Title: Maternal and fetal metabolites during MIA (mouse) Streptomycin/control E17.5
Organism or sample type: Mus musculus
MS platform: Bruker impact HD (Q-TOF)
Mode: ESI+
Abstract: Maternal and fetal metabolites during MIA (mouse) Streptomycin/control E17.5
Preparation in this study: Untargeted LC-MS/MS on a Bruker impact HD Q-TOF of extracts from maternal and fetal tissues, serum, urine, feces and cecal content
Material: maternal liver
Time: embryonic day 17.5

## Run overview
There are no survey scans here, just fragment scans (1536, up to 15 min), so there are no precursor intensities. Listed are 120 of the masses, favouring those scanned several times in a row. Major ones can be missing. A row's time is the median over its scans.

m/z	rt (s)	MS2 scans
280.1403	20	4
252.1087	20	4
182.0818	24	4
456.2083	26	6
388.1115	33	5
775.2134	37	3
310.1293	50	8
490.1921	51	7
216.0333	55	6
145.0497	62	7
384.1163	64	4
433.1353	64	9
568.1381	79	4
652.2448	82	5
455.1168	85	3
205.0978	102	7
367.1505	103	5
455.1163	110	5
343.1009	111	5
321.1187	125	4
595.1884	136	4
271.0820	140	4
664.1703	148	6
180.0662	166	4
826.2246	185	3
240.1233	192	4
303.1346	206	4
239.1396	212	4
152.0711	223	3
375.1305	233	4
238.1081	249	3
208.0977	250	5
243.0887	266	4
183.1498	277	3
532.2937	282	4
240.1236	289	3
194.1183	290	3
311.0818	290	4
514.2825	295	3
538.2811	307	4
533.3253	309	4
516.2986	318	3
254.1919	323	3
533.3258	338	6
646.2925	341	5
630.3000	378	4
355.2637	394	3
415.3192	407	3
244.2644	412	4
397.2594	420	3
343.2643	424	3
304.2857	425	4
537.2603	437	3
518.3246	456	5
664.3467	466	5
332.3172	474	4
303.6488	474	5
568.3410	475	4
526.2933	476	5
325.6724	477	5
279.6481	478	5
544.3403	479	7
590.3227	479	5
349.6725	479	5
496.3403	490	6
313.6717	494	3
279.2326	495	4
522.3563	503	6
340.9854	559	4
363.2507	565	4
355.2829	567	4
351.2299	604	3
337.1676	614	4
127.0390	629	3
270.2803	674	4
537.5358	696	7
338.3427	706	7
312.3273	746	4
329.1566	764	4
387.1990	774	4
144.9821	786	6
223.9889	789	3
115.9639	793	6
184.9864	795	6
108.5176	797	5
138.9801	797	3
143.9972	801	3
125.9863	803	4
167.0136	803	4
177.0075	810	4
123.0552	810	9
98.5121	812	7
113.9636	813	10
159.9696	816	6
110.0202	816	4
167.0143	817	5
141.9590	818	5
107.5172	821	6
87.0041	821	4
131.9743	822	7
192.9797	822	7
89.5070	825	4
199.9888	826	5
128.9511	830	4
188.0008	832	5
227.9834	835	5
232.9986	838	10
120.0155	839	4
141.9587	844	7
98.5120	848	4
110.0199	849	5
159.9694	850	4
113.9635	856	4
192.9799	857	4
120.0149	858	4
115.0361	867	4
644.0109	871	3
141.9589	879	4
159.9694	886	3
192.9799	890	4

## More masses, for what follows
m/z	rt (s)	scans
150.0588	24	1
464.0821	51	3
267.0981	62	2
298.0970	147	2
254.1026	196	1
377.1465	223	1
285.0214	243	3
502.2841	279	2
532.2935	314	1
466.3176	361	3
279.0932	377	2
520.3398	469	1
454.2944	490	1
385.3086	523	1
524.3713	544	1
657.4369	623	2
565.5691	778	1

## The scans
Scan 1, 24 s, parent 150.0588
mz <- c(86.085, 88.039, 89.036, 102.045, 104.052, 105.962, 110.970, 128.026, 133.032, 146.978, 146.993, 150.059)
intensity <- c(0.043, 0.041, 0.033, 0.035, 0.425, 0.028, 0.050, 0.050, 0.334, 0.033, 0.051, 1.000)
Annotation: Likely Methionine, CSCCC(N)C(=O)O (C5H11NO2S, [M+H]+). Confidence 0.81. Class: Carboxylic acids and derivatives. This scan alone may not settle the call.
Fragment ions:
- m/z 150.059 C5H12NO2S+ precursor
- m/z 133.032 C5H9O2S+ (loss of NH3)
- m/z 104.052 C4H10NS+ (loss of CH2O2)
- m/z 88.039 C3H6NO2+ (loss of C2H6S)
Possible structures for C5H11NO2S [M+H]+ (probability):
- Methionine, CSCCC(N)C(=O)O 0.81
- none of these 0.19

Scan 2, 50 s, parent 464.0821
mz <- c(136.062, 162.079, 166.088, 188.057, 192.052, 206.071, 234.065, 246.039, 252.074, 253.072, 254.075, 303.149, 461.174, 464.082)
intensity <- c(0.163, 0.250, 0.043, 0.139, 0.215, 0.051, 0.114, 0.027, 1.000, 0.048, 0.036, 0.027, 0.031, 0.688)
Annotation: Tentative: 2-[[9-[(2S,3S,4R,5R)-3,4-dihydroxy-5-(phosphonooxymethyl)oxolan-2-yl]purin-6-yl]amino]butanedioic acid (C14H18N5O11P, [M+H]+), O=C(O)CC(Nc1ncnc2c1ncn2C1OC(COP(=O)(O)O)C(O)C1O)C(=O)O, or a close isomer.

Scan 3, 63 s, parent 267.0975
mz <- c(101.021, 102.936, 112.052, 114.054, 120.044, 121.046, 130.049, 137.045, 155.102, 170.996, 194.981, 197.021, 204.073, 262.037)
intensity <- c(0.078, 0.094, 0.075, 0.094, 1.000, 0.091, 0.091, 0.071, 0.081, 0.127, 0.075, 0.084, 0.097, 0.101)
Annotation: [M+H]+ of C12H14N2O5; a weak lead is Aminobenzoyl-glutamate, Nc1ccc(C(=O)NC(CCC(=O)O)C(=O)O)cc1 or something close to it. Confidence 0.60.
Fragment ions:
- m/z 197.021 C7H5N2O5+ (loss of C5H10)
- m/z 137.045 C4H9O5+
- m/z 130.049 C5H8NO3+
- m/z 120.044 C7H6NO+
- m/z 114.054 C5H8NO2+
Possible structures for C12H14N2O5 [M+H]+ (probability):
- Aminobenzoyl-glutamate, Nc1ccc(C(=O)NC(CCC(=O)O)C(=O)O)cc1 0.39
- none of these 0.61

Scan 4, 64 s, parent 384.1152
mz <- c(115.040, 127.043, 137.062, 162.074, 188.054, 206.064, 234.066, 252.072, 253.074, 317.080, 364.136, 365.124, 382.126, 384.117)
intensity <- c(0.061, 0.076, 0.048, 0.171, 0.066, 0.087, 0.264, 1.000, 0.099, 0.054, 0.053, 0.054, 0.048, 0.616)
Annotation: Level 3: C14H17N5O8 | [M+H]+ | S-N6-succinyladenosine or isomer | OC1C(CO)OC(n2cnc3c(NC(CC(=O)O)C(=O)O)ncnc32)C1O. Compound class: Nucleosides, nucleotides, and analogues / Purine nucleosides.

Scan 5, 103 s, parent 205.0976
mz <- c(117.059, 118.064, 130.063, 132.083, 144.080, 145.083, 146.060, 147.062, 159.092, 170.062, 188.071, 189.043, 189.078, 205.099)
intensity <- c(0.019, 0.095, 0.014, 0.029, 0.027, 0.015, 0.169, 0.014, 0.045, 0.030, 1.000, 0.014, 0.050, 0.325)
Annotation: Putatively Tryptophan (C11H12N2O2, [M+H]+): NC(Cc1c[nH]c2ccccc12)C(=O)O Alternative with the same formula: O=C(O)CNCc1c[nH]c2ccccc12.
Fragment ions:
- m/z 205.099 C11H13N2O2+ precursor
- m/z 188.071 C11H10NO2+ (loss of NH3)
- m/z 159.092 C10H11N2+ (loss of CH2O2)
- m/z 146.060 C9H8NO+ (loss of C2H5NO)
- m/z 144.080 C10H10N+ (loss of CH3NO2)
- m/z 118.064 C8H8N+ (loss of C3H5NO2)

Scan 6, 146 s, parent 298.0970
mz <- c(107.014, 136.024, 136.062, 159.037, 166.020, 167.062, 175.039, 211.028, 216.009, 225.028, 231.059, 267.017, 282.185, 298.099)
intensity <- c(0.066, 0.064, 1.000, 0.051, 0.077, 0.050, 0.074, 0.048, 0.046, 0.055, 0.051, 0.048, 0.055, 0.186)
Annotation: [M+H]+ of C11H15N5O3S; a weak lead is 5'-methylthioadenosine, CSCC1OC(n2cnc3c(N)ncnc32)C(O)C1O or something close to it. This scan alone may not settle the call. Confidence 0.55.
Fragment ions:
- m/z 298.099 C11H16N5O3S+ precursor
- m/z 211.028 C7H7N4O2S+ (loss of C4H9NO)
- m/z 136.062 C5H6N5+
Possible structures for C11H15N5O3S [M+H]+ (probability):
- 5'-methylthioadenosine, CSCC1OC(n2cnc3c(N)ncnc32)C(O)C1O 0.31
- CSC1C(O)C(CO)OC1n1cnc2c(N)ncnc21 0.08
- CC1(n2cnc3c(N)ncnc32)OC(CO)C(O)C1S 0.03
- none of these 0.58

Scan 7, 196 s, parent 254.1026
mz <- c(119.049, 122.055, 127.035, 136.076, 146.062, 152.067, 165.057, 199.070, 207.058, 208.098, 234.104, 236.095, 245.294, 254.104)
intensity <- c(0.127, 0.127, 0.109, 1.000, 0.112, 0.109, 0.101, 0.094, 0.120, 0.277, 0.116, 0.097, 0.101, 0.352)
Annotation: [M+H]+ of C12H15NO5; a weak lead is N-Lactoyl-tyrosine (N-Lac-Tyr), CC(O)C(=O)NC(Cc1ccc(O)cc1)C(=O)O or something close to it. Confidence 0.58.
Fragment ions:
- m/z 254.104 C12H16NO5+ precursor
- m/z 208.098 C11H14NO3+ (loss of CH2O2)
- m/z 136.076 C8H10NO+
- m/z 119.049 C8H7O+
Possible structures for C12H15NO5 [M+H]+ (probability):
- N-Lactoyl-tyrosine (N-Lac-Tyr), CC(O)C(=O)NC(Cc1ccc(O)cc1)C(=O)O 0.32
- COCC(=O)NC(Cc1ccc(O)cc1)C(=O)O 0.07
- 3-hydroxypropionyl tyrosine, O=C(CCO)NC(Cc1ccc(O)cc1)C(=O)O 0.05
- none of these 0.56

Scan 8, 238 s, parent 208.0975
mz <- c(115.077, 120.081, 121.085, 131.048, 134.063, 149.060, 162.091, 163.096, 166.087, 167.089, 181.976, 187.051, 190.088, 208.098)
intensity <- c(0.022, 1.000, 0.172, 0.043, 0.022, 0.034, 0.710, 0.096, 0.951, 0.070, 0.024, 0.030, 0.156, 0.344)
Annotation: [M+H]+ of N-acetylphenylalanine (C11H13NO3); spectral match. CC(=O)NC(Cc1ccccc1)C(=O)O. Compound class: Organic acids and derivatives / Carboxylic acids and derivatives.
Fragment ions:
- m/z 208.098 C11H14NO3+ precursor
- m/z 190.088 C11H12NO2+ (loss of H2O)
- m/z 166.087 C9H12NO2+ (loss of C2H2O)
- m/z 162.091 C10H12NO+ (loss of CH2O2)
- m/z 149.060 C9H9O2+ from *C(Cc1ccccc1)C(=O)O
- m/z 120.081 C8H10N+ phenylalanine immonium

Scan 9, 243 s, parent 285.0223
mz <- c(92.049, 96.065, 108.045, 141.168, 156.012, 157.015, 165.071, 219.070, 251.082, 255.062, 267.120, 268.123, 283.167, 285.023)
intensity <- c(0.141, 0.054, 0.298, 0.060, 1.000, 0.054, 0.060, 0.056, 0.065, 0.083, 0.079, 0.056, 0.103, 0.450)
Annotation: [M+H]+ of C10H9ClN4O2S; best candidate, uncertain: Sulfachloropyridazine, Nc1ccc(S(=O)(=O)Nc2ccc(Cl)nn2)cc1. Confidence 0.58. Class: Benzene and substituted derivatives.
Fragment ions:
- m/z 285.023 C10H10ClN4O2S+ precursor
- m/z 156.012 C6H6NO2S+
- m/z 108.045 C6H6NO+
- m/z 92.049 C6H6N+
Possible structures for C10H9ClN4O2S [M+H]+ (probability):
- Sulfachloropyridazine, Nc1ccc(S(=O)(=O)Nc2ccc(Cl)nn2)cc1 0.58
- Sulfaclozine, Nc1ccc(S(=O)(=O)Nc2cncc(Cl)n2)cc1 0.33
- sulfachlorpyrazine, Nc1ccc(S(=O)(=O)Nc2cnc(Cl)cn2)cc1 0.04
- none of these 0.05

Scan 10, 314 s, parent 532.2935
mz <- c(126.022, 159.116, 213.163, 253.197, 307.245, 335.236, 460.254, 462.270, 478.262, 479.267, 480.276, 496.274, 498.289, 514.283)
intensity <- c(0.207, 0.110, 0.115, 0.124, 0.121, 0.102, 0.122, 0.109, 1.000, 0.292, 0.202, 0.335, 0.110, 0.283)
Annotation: [M+H]+ of C26H45NO8S; a weak lead is CC(CC(O)C(=O)NCCS(=O)(=O)O)C1CCC2C3C(O)CC4CC(O)CCC4(C)C3CC(O)C12C or something close to it. Confidence 0.50. Class: Steroids and steroid derivatives.
Fragment ions:
- m/z 514.283 C26H44NO7S+ (loss of H2O)
- m/z 496.274 C26H42NO6S+ (loss of 2 H2O)
- m/z 478.262 C26H40NO5S+ (loss of 3 H2O)
- m/z 460.254 C26H38NO4S+
- m/z 335.236 C24H31O+
- m/z 213.163 C16H21+
- m/z 159.116 C12H15+
- m/z 126.022 C2H8NO3S+
Possible structures for C26H45NO8S [M+H]+ (probability):
- CC(CC(O)C(=O)NCCS(=O)(=O)O)C1CCC2C3C(O)CC4CC(O)CCC4(C)C3CC(O)C12C 0.17
- CC(CC(O)C(=O)NCCS(=O)(=O)O)C1CC(O)C2C3C(O)CC4CC(O)CCC4(C)C3CCC12C 0.03
- none of these 0.80

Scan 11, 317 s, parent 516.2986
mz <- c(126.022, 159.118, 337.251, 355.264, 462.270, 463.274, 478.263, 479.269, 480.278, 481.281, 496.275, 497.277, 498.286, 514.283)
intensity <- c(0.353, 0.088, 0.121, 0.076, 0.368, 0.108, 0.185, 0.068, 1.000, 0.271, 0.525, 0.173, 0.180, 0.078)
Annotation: Level 3: C26H45NO7S | [M+H]+ | taurohyocholic acid or isomer | CC(CCC(=O)NCCS(=O)(=O)O)C1CCC2C3C(O)C(O)C4CC(O)CCC4(C)C3CCC12C. Belongs to Lipids and lipid-like molecules / Steroids and steroid derivatives.
Fragment ions:
- m/z 498.286 C26H44NO6S+ (loss of H2O)
- m/z 480.278 C26H42NO5S+ (loss of 2 H2O)
- m/z 462.270 C26H40NO4S+ (loss of 3 H2O)
- m/z 355.264 C24H35O2+
- m/z 337.251 C24H33O+
- m/z 126.022 C2H8NO3S+

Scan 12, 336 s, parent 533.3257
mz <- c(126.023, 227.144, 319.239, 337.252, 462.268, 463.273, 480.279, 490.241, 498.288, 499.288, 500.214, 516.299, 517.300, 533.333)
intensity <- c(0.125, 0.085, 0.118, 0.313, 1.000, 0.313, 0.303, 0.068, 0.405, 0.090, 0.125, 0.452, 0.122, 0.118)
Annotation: Level 3: C26H45NO7S | [M+NH4]+ | Taurocholic acid or isomer | CC(CCC(=O)NCCS(=O)(=O)O)C1CCC2C3C(O)CC4CC(O)CCC4(C)C3CC(O)C12C. Class: Lipids and lipid-like molecules > Steroids and steroid derivatives.
Fragment ions:
- m/z 516.299 C26H46NO7S+ (loss of NH3)
- m/z 498.288 C26H44NO6S+ (loss of H2O + NH3)
- m/z 480.279 C26H42NO5S+ (loss of 2 H2O + NH3)
- m/z 462.268 C26H40NO4S+
- m/z 319.239 C19H31N2O2+
- m/z 227.144 C16H19O+
- m/z 126.023 C2H8NO3S+

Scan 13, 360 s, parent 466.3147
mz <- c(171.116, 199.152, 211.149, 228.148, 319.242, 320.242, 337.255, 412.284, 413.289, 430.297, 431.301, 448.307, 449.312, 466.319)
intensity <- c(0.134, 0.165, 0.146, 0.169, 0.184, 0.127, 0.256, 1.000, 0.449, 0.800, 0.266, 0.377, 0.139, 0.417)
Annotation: C26H43NO6, [M+H]+: glycocholic acid or an isomer (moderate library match). CC(CCC(=O)NCC(=O)O)C1CCC2C3C(O)CC4CC(O)CCC4(C)C3CC(O)C12C. Compound class: Lipids and lipid-like molecules > Steroids and steroid derivatives.
Fragment ions:
- m/z 466.319 C26H44NO6+ precursor
- m/z 448.307 C26H42NO5+ (loss of H2O)
- m/z 430.297 C26H40NO4+ (loss of 2 H2O)
- m/z 412.284 C26H38NO3+ (loss of 3 H2O)
- m/z 337.255 C24H33O+
- m/z 320.242 C16H34NO5+
- m/z 319.242 C24H31+
- m/z 211.149 C16H19+
- m/z 171.116 C13H15+

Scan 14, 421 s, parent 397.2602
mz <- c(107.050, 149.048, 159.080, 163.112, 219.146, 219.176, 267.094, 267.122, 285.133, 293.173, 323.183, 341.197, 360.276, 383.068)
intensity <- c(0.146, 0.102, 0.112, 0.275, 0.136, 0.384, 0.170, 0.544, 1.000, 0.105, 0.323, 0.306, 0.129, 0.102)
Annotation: Likely CC(C)(C)c1cc(CCC(=O)OCC(CO)(CO)CO)cc(C(C)(C)C)c1O (C22H36O6, [M+H]+). This scan alone may not settle the call. Confidence 0.72.
Fragment ions:
- m/z 341.197 C18H29O6+ from *c1cc(CCC(=O)OCC(CO)(CO)CO)cc(C(C)(C)C)c1O
- m/z 323.183 C18H27O5+ (loss of C4H10O)
- m/z 285.133 C14H21O6+
- m/z 267.122 C14H19O5+
- m/z 219.176 C15H23O+ from *Cc1cc(C(C)(C)C)c(O)c(C(C)(C)C)c1
- m/z 163.112 C11H15O+
- m/z 159.080 C11H11O+
- m/z 107.050 C7H7O+ hydroxybenzyl
Possible structures for C22H36O6 [M+H]+ (probability):
- CC(C)(C)c1cc(CCC(=O)OCC(CO)(CO)CO)cc(C(C)(C)C)c1O 0.72
- none of these 0.28

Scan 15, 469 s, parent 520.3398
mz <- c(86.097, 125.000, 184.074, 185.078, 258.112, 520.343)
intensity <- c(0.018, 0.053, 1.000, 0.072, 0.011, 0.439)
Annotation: Probably LPC 18:2, C26H50NO7P, as [M+H]+. Confidence 0.84.
Fragment ions:
- m/z 520.343 C26H51NO7P+ precursor
- m/z 184.074 C5H15NO4P+
- m/z 125.000 C2H6O4P+

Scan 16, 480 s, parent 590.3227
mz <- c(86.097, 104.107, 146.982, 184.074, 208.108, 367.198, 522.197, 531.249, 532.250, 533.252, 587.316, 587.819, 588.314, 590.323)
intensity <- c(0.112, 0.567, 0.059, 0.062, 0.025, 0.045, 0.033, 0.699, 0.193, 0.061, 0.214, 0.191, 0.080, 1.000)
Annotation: Probably LPC 22:6, C30H50NO7P, as [M+Na]+. Confidence 0.82.
Fragment ions:
- m/z 590.323 C30H50NNaO7P+ precursor
- m/z 531.249 C27H41NaO7P+ (loss of C3H9N)
- m/z 146.982 C2H5NaO4P+
- m/z 104.107 C5H14NO+
- m/z 86.097 C5H12N+

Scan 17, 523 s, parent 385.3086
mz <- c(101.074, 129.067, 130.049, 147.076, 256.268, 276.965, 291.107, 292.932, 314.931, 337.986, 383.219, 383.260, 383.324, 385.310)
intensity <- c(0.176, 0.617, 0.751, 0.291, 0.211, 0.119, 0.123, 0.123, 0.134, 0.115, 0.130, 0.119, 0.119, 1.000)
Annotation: Likely Gln-C16:0, CCCCCCCCCCCCCCCC(=O)NC(CCC(N)=O)C(=O)O or a close isomer (C21H40N2O4, [M+H]+).

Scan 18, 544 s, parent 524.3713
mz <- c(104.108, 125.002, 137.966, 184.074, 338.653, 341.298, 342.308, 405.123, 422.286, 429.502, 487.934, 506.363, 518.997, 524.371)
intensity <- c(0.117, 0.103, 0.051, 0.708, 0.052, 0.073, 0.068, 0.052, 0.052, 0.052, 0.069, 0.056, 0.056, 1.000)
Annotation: lysophosphatidylcholine; LPC 18:0; C26H54NO7P; [M+H]+.
Fragment ions:
- m/z 524.371 C26H55NO7P+ precursor
- m/z 506.363 C26H53NO6P+ (loss of H2O)
- m/z 422.286 C24H41NO3P+
- m/z 184.074 C5H15NO4P+
- m/z 104.108 C5H14NO+

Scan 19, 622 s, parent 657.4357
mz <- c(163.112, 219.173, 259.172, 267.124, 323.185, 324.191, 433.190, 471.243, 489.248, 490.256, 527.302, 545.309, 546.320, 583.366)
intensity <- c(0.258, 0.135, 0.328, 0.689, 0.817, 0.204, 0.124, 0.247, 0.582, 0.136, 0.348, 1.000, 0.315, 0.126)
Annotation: [M+H]+ of C39H60O8; a weak lead is CC(C)(C)c1cc(CCC(=O)OCC(CO)(CO)COC(=O)CCc2cc(C(C)(C)C)c(O)c(C(C)(C)C)c2)cc(C(C)(C)C)c1O or something close to it. Confidence 0.52. Class: Benzene and substituted derivatives.
Fragment ions:
- m/z 583.366 C35H51O7+ (loss of C4H10O)
- m/z 545.309 C31H45O8+
- m/z 527.302 C31H43O7+
- m/z 489.248 C27H37O8+
- m/z 433.190 C23H29O8+
- m/z 323.185 C18H27O5+
- m/z 267.124 C14H19O5+
- m/z 259.172 C17H23O2+
- m/z 163.112 C11H15O+
Possible structures for C39H60O8 [M+H]+ (probability):
- CC(C)(C)c1cc(CCC(=O)OCC(CO)(CO)COC(=O)CCc2cc(C(C)(C)C)c(O)c(C(C)(C)C)c2)cc(C(C)(C)C)c1O 0.35
- CC(C)(C)c1cc(CCC(=O)OCC(C)(COC(=O)CCc2cc(C(C)(C)C)c(O)c(C(C)(C)C)c2)C(O)O)cc(C(C)(C)C)c1O 0.04
- none of these 0.61

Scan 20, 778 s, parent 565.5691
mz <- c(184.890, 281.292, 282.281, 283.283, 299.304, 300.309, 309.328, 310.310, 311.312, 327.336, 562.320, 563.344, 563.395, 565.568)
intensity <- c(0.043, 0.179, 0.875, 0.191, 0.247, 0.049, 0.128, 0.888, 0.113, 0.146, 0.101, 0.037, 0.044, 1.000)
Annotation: Likely N-[2-(hexadecanoylamino)ethyl]octadecanamide, CCCCCCCCCCCCCCCCCC(=O)NCCNC(=O)CCCCCCCCCCCCCCC or a close isomer (C36H72N2O2, [M+H]+). Confidence 0.74. Class: Fatty Acyls. This scan alone may not settle the call.
Fragment ions:
- m/z 565.568 C36H73N2O2+ precursor
- m/z 327.336 C20H43N2O+
- m/z 310.310 C20H40NO+
- m/z 309.328 C20H41N2+
- m/z 299.304 C18H39N2O+
- m/z 282.281 C18H36NO+

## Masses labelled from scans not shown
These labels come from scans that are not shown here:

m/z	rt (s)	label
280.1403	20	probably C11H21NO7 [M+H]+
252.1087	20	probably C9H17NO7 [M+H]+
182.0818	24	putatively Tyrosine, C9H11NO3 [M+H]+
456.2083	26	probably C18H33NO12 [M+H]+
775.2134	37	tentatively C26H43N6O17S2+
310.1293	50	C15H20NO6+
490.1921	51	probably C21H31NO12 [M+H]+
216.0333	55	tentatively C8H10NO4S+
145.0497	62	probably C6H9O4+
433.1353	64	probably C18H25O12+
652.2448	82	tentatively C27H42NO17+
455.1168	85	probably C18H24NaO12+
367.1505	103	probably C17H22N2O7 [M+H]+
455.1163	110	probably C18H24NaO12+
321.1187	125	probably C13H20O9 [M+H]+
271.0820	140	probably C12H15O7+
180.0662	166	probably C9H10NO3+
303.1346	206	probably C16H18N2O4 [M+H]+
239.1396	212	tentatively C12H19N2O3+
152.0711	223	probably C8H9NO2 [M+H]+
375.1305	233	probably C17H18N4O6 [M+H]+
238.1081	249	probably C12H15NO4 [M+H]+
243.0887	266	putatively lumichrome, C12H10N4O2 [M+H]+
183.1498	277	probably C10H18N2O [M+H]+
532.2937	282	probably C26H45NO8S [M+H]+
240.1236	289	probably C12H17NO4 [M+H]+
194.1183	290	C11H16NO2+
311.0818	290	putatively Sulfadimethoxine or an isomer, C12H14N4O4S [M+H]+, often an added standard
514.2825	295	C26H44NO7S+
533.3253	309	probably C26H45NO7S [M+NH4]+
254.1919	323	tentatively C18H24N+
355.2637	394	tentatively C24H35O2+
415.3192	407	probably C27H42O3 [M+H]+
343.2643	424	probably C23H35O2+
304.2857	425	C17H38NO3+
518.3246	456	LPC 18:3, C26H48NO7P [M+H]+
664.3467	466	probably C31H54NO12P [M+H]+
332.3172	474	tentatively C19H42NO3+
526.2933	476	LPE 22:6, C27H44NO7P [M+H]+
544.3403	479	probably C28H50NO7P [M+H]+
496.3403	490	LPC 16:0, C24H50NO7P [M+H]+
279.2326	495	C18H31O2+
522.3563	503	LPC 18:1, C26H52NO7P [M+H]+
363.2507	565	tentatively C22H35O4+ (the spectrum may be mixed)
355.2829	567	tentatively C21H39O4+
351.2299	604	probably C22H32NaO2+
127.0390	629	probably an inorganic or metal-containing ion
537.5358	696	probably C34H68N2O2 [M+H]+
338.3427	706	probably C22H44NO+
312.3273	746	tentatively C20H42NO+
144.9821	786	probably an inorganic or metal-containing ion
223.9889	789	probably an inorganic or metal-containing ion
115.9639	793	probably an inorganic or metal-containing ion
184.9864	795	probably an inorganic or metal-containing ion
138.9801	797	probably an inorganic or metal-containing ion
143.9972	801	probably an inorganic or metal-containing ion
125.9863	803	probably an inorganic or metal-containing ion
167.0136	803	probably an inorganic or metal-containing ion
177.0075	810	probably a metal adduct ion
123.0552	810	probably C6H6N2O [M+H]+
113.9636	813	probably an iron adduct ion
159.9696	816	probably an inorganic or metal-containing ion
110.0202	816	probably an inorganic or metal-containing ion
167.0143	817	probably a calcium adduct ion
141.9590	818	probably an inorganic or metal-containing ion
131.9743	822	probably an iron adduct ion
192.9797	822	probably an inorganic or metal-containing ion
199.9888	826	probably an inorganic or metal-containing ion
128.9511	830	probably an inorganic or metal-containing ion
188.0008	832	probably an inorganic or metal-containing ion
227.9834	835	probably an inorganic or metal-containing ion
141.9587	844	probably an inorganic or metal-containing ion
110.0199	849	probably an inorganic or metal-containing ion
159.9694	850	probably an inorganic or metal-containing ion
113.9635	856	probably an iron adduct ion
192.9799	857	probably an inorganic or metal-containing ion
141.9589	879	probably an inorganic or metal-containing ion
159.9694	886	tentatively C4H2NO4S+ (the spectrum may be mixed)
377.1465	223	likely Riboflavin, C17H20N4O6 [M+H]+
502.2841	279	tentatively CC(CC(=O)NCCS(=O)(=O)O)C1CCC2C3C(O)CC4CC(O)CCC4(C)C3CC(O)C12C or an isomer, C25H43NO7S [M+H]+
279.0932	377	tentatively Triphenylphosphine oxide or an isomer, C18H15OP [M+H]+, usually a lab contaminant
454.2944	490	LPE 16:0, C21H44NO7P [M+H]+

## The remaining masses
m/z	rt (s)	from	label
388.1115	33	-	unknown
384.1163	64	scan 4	tentatively S-N6-succinyladenosine or an isomer, C14H17N5O8 [M+H]+
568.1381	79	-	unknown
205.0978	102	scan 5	putatively Tryptophan or an isomer, C11H12N2O2 [M+H]+
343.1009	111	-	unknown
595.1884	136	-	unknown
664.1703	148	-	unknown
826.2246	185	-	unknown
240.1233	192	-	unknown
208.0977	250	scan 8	putatively N-acetylphenylalanine, C11H13NO3 [M+H]+
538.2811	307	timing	probably [M+Na]+ of the molecule that gives 533.3253 (C26H45NO7S)
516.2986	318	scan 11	tentatively taurohyocholic acid or an isomer, C26H45NO7S [M+H]+
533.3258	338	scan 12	tentatively Taurocholic acid or an isomer, C26H45NO7S [M+NH4]+
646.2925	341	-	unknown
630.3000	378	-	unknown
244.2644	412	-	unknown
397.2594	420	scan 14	likely CC(C)(C)c1cc(CCC(=O)OCC(CO)(CO)CO)cc(C(C)(C)C)c1O, C22H36O6 [M+H]+, usually a lab contaminant
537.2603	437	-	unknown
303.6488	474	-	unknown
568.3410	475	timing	probably [M+H]+ of the molecule that gives 590.3227 (likely LPC 22:6)
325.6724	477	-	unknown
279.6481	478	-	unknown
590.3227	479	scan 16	likely LPC 22:6, C30H50NO7P [M+Na]+
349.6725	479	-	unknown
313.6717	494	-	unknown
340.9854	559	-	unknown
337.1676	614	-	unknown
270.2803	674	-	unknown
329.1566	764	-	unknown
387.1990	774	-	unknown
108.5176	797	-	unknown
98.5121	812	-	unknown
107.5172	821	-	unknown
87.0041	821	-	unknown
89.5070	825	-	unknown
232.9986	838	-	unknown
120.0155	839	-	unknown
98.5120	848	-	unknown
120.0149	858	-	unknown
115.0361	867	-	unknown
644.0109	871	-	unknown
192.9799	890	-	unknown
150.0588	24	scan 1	likely Methionine, C5H11NO2S [M+H]+
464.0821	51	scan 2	tentatively 2-[[9-[(2S,3S,4R,5R)-3,4-dihydroxy-5-(phosphonooxymethyl)oxolan-2-yl]purin-6-yl]amino]butanedioic acid or an isomer, C14H18N5O11P [M+H]+
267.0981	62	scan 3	tentatively Aminobenzoyl-glutamate or an isomer, C12H14N2O5 [M+H]+
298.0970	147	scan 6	tentatively 5'-methylthioadenosine or an isomer, C11H15N5O3S [M+H]+
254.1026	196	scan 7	tentatively N-Lactoyl-tyrosine (N-Lac-Tyr) or an isomer, C12H15NO5 [M+H]+
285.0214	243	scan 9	tentatively Sulfachloropyridazine, C10H9ClN4O2S [M+H]+, often an added standard
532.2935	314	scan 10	tentatively CC(CC(O)C(=O)NCCS(=O)(=O)O)C1CCC2C3C(O)CC4CC(O)CCC4(C)C3CC(O)C12C or an isomer, C26H45NO8S [M+H]+
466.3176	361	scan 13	tentatively glycocholic acid or an isomer, C26H43NO6 [M+H]+
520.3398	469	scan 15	likely LPC 18:2, C26H50NO7P [M+H]+
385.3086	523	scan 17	likely Gln-C16:0 or an isomer, C21H40N2O4 [M+H]+
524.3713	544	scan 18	LPC 18:0, C26H54NO7P [M+H]+
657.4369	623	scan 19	tentatively CC(C)(C)c1cc(CCC(=O)OCC(CO)(CO)COC(=O)CCc2cc(C(C)(C)C)c(O)c(C(C)(C)C)c2)cc(C(C)(C)C)c1O or an isomer, C39H60O8 [M+H]+, usually a lab contaminant
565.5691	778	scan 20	likely N-[2-(hexadecanoylamino)ethyl]octadecanamide or an isomer, C36H72N2O2 [M+H]+, usually a lab contaminant

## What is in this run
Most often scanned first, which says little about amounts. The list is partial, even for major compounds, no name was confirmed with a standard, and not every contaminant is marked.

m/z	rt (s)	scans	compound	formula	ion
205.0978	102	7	putatively Tryptophan or an isomer	C11H12N2O2	[M+H]+
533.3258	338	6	tentatively Taurocholic acid or an isomer	C26H45NO7S	[M+NH4]+
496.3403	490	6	LPC 16:0	C24H50NO7P	[M+H]+
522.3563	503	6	LPC 18:1	C26H52NO7P	[M+H]+
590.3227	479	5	likely LPC 22:6	C30H50NO7P	[M+Na]+
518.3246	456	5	LPC 18:3	C26H48NO7P	[M+H]+
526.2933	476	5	LPE 22:6	C27H44NO7P	[M+H]+
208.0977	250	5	putatively N-acetylphenylalanine	C11H13NO3	[M+H]+
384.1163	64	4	tentatively S-N6-succinyladenosine or an isomer	C14H17N5O8	[M+H]+
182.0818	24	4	putatively Tyrosine	C9H11NO3	[M+H]+
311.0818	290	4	putatively Sulfadimethoxine or an isomer, often an added standard	C12H14N4O4S	[M+H]+
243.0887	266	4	putatively lumichrome	C12H10N4O2	[M+H]+
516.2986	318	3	tentatively taurohyocholic acid or an isomer	C26H45NO7S	[M+H]+
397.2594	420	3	likely CC(C)(C)c1cc(CCC(=O)OCC(CO)(CO)CO)cc(C(C)(C)C)c1O, usually a lab contaminant	C22H36O6	[M+H]+
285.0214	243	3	tentatively Sulfachloropyridazine, often an added standard	C10H9ClN4O2S	[M+H]+
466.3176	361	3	tentatively glycocholic acid or an isomer	C26H43NO6	[M+H]+
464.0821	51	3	tentatively 2-[[9-[(2S,3S,4R,5R)-3,4-dihydroxy-5-(phosphonooxymethyl)oxolan-2-yl]purin-6-yl]amino]butanedioic acid or an isomer	C14H18N5O11P	[M+H]+
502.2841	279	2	tentatively CC(CC(=O)NCCS(=O)(=O)O)C1CCC2C3C(O)CC4CC(O)CCC4(C)C3CC(O)C12C or an isomer	C25H43NO7S	[M+H]+
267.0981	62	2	tentatively Aminobenzoyl-glutamate or an isomer	C12H14N2O5	[M+H]+
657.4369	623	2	tentatively CC(C)(C)c1cc(CCC(=O)OCC(CO)(CO)COC(=O)CCc2cc(C(C)(C)C)c(O)c(C(C)(C)C)c2)cc(C(C)(C)C)c1O or an isomer, usually a lab contaminant	C39H60O8	[M+H]+
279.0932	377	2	tentatively Triphenylphosphine oxide or an isomer, usually a lab contaminant	C18H15OP	[M+H]+
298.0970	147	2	tentatively 5'-methylthioadenosine or an isomer	C11H15N5O3S	[M+H]+
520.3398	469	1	likely LPC 18:2	C26H50NO7P	[M+H]+
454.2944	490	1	LPE 16:0	C21H44NO7P	[M+H]+
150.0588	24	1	likely Methionine	C5H11NO2S	[M+H]+
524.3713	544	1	LPC 18:0	C26H54NO7P	[M+H]+
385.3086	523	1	likely Gln-C16:0 or an isomer	C21H40N2O4	[M+H]+
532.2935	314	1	tentatively CC(CC(O)C(=O)NCCS(=O)(=O)O)C1CCC2C3C(O)CC4CC(O)CCC4(C)C3CC(O)C12C or an isomer	C26H45NO8S	[M+H]+
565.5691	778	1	likely N-[2-(hexadecanoylamino)ethyl]octadecanamide or an isomer, usually a lab contaminant	C36H72N2O2	[M+H]+
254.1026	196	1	tentatively N-Lactoyl-tyrosine (N-Lac-Tyr) or an isomer	C12H15NO5	[M+H]+
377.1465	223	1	likely Riboflavin	C17H20N4O6	[M+H]+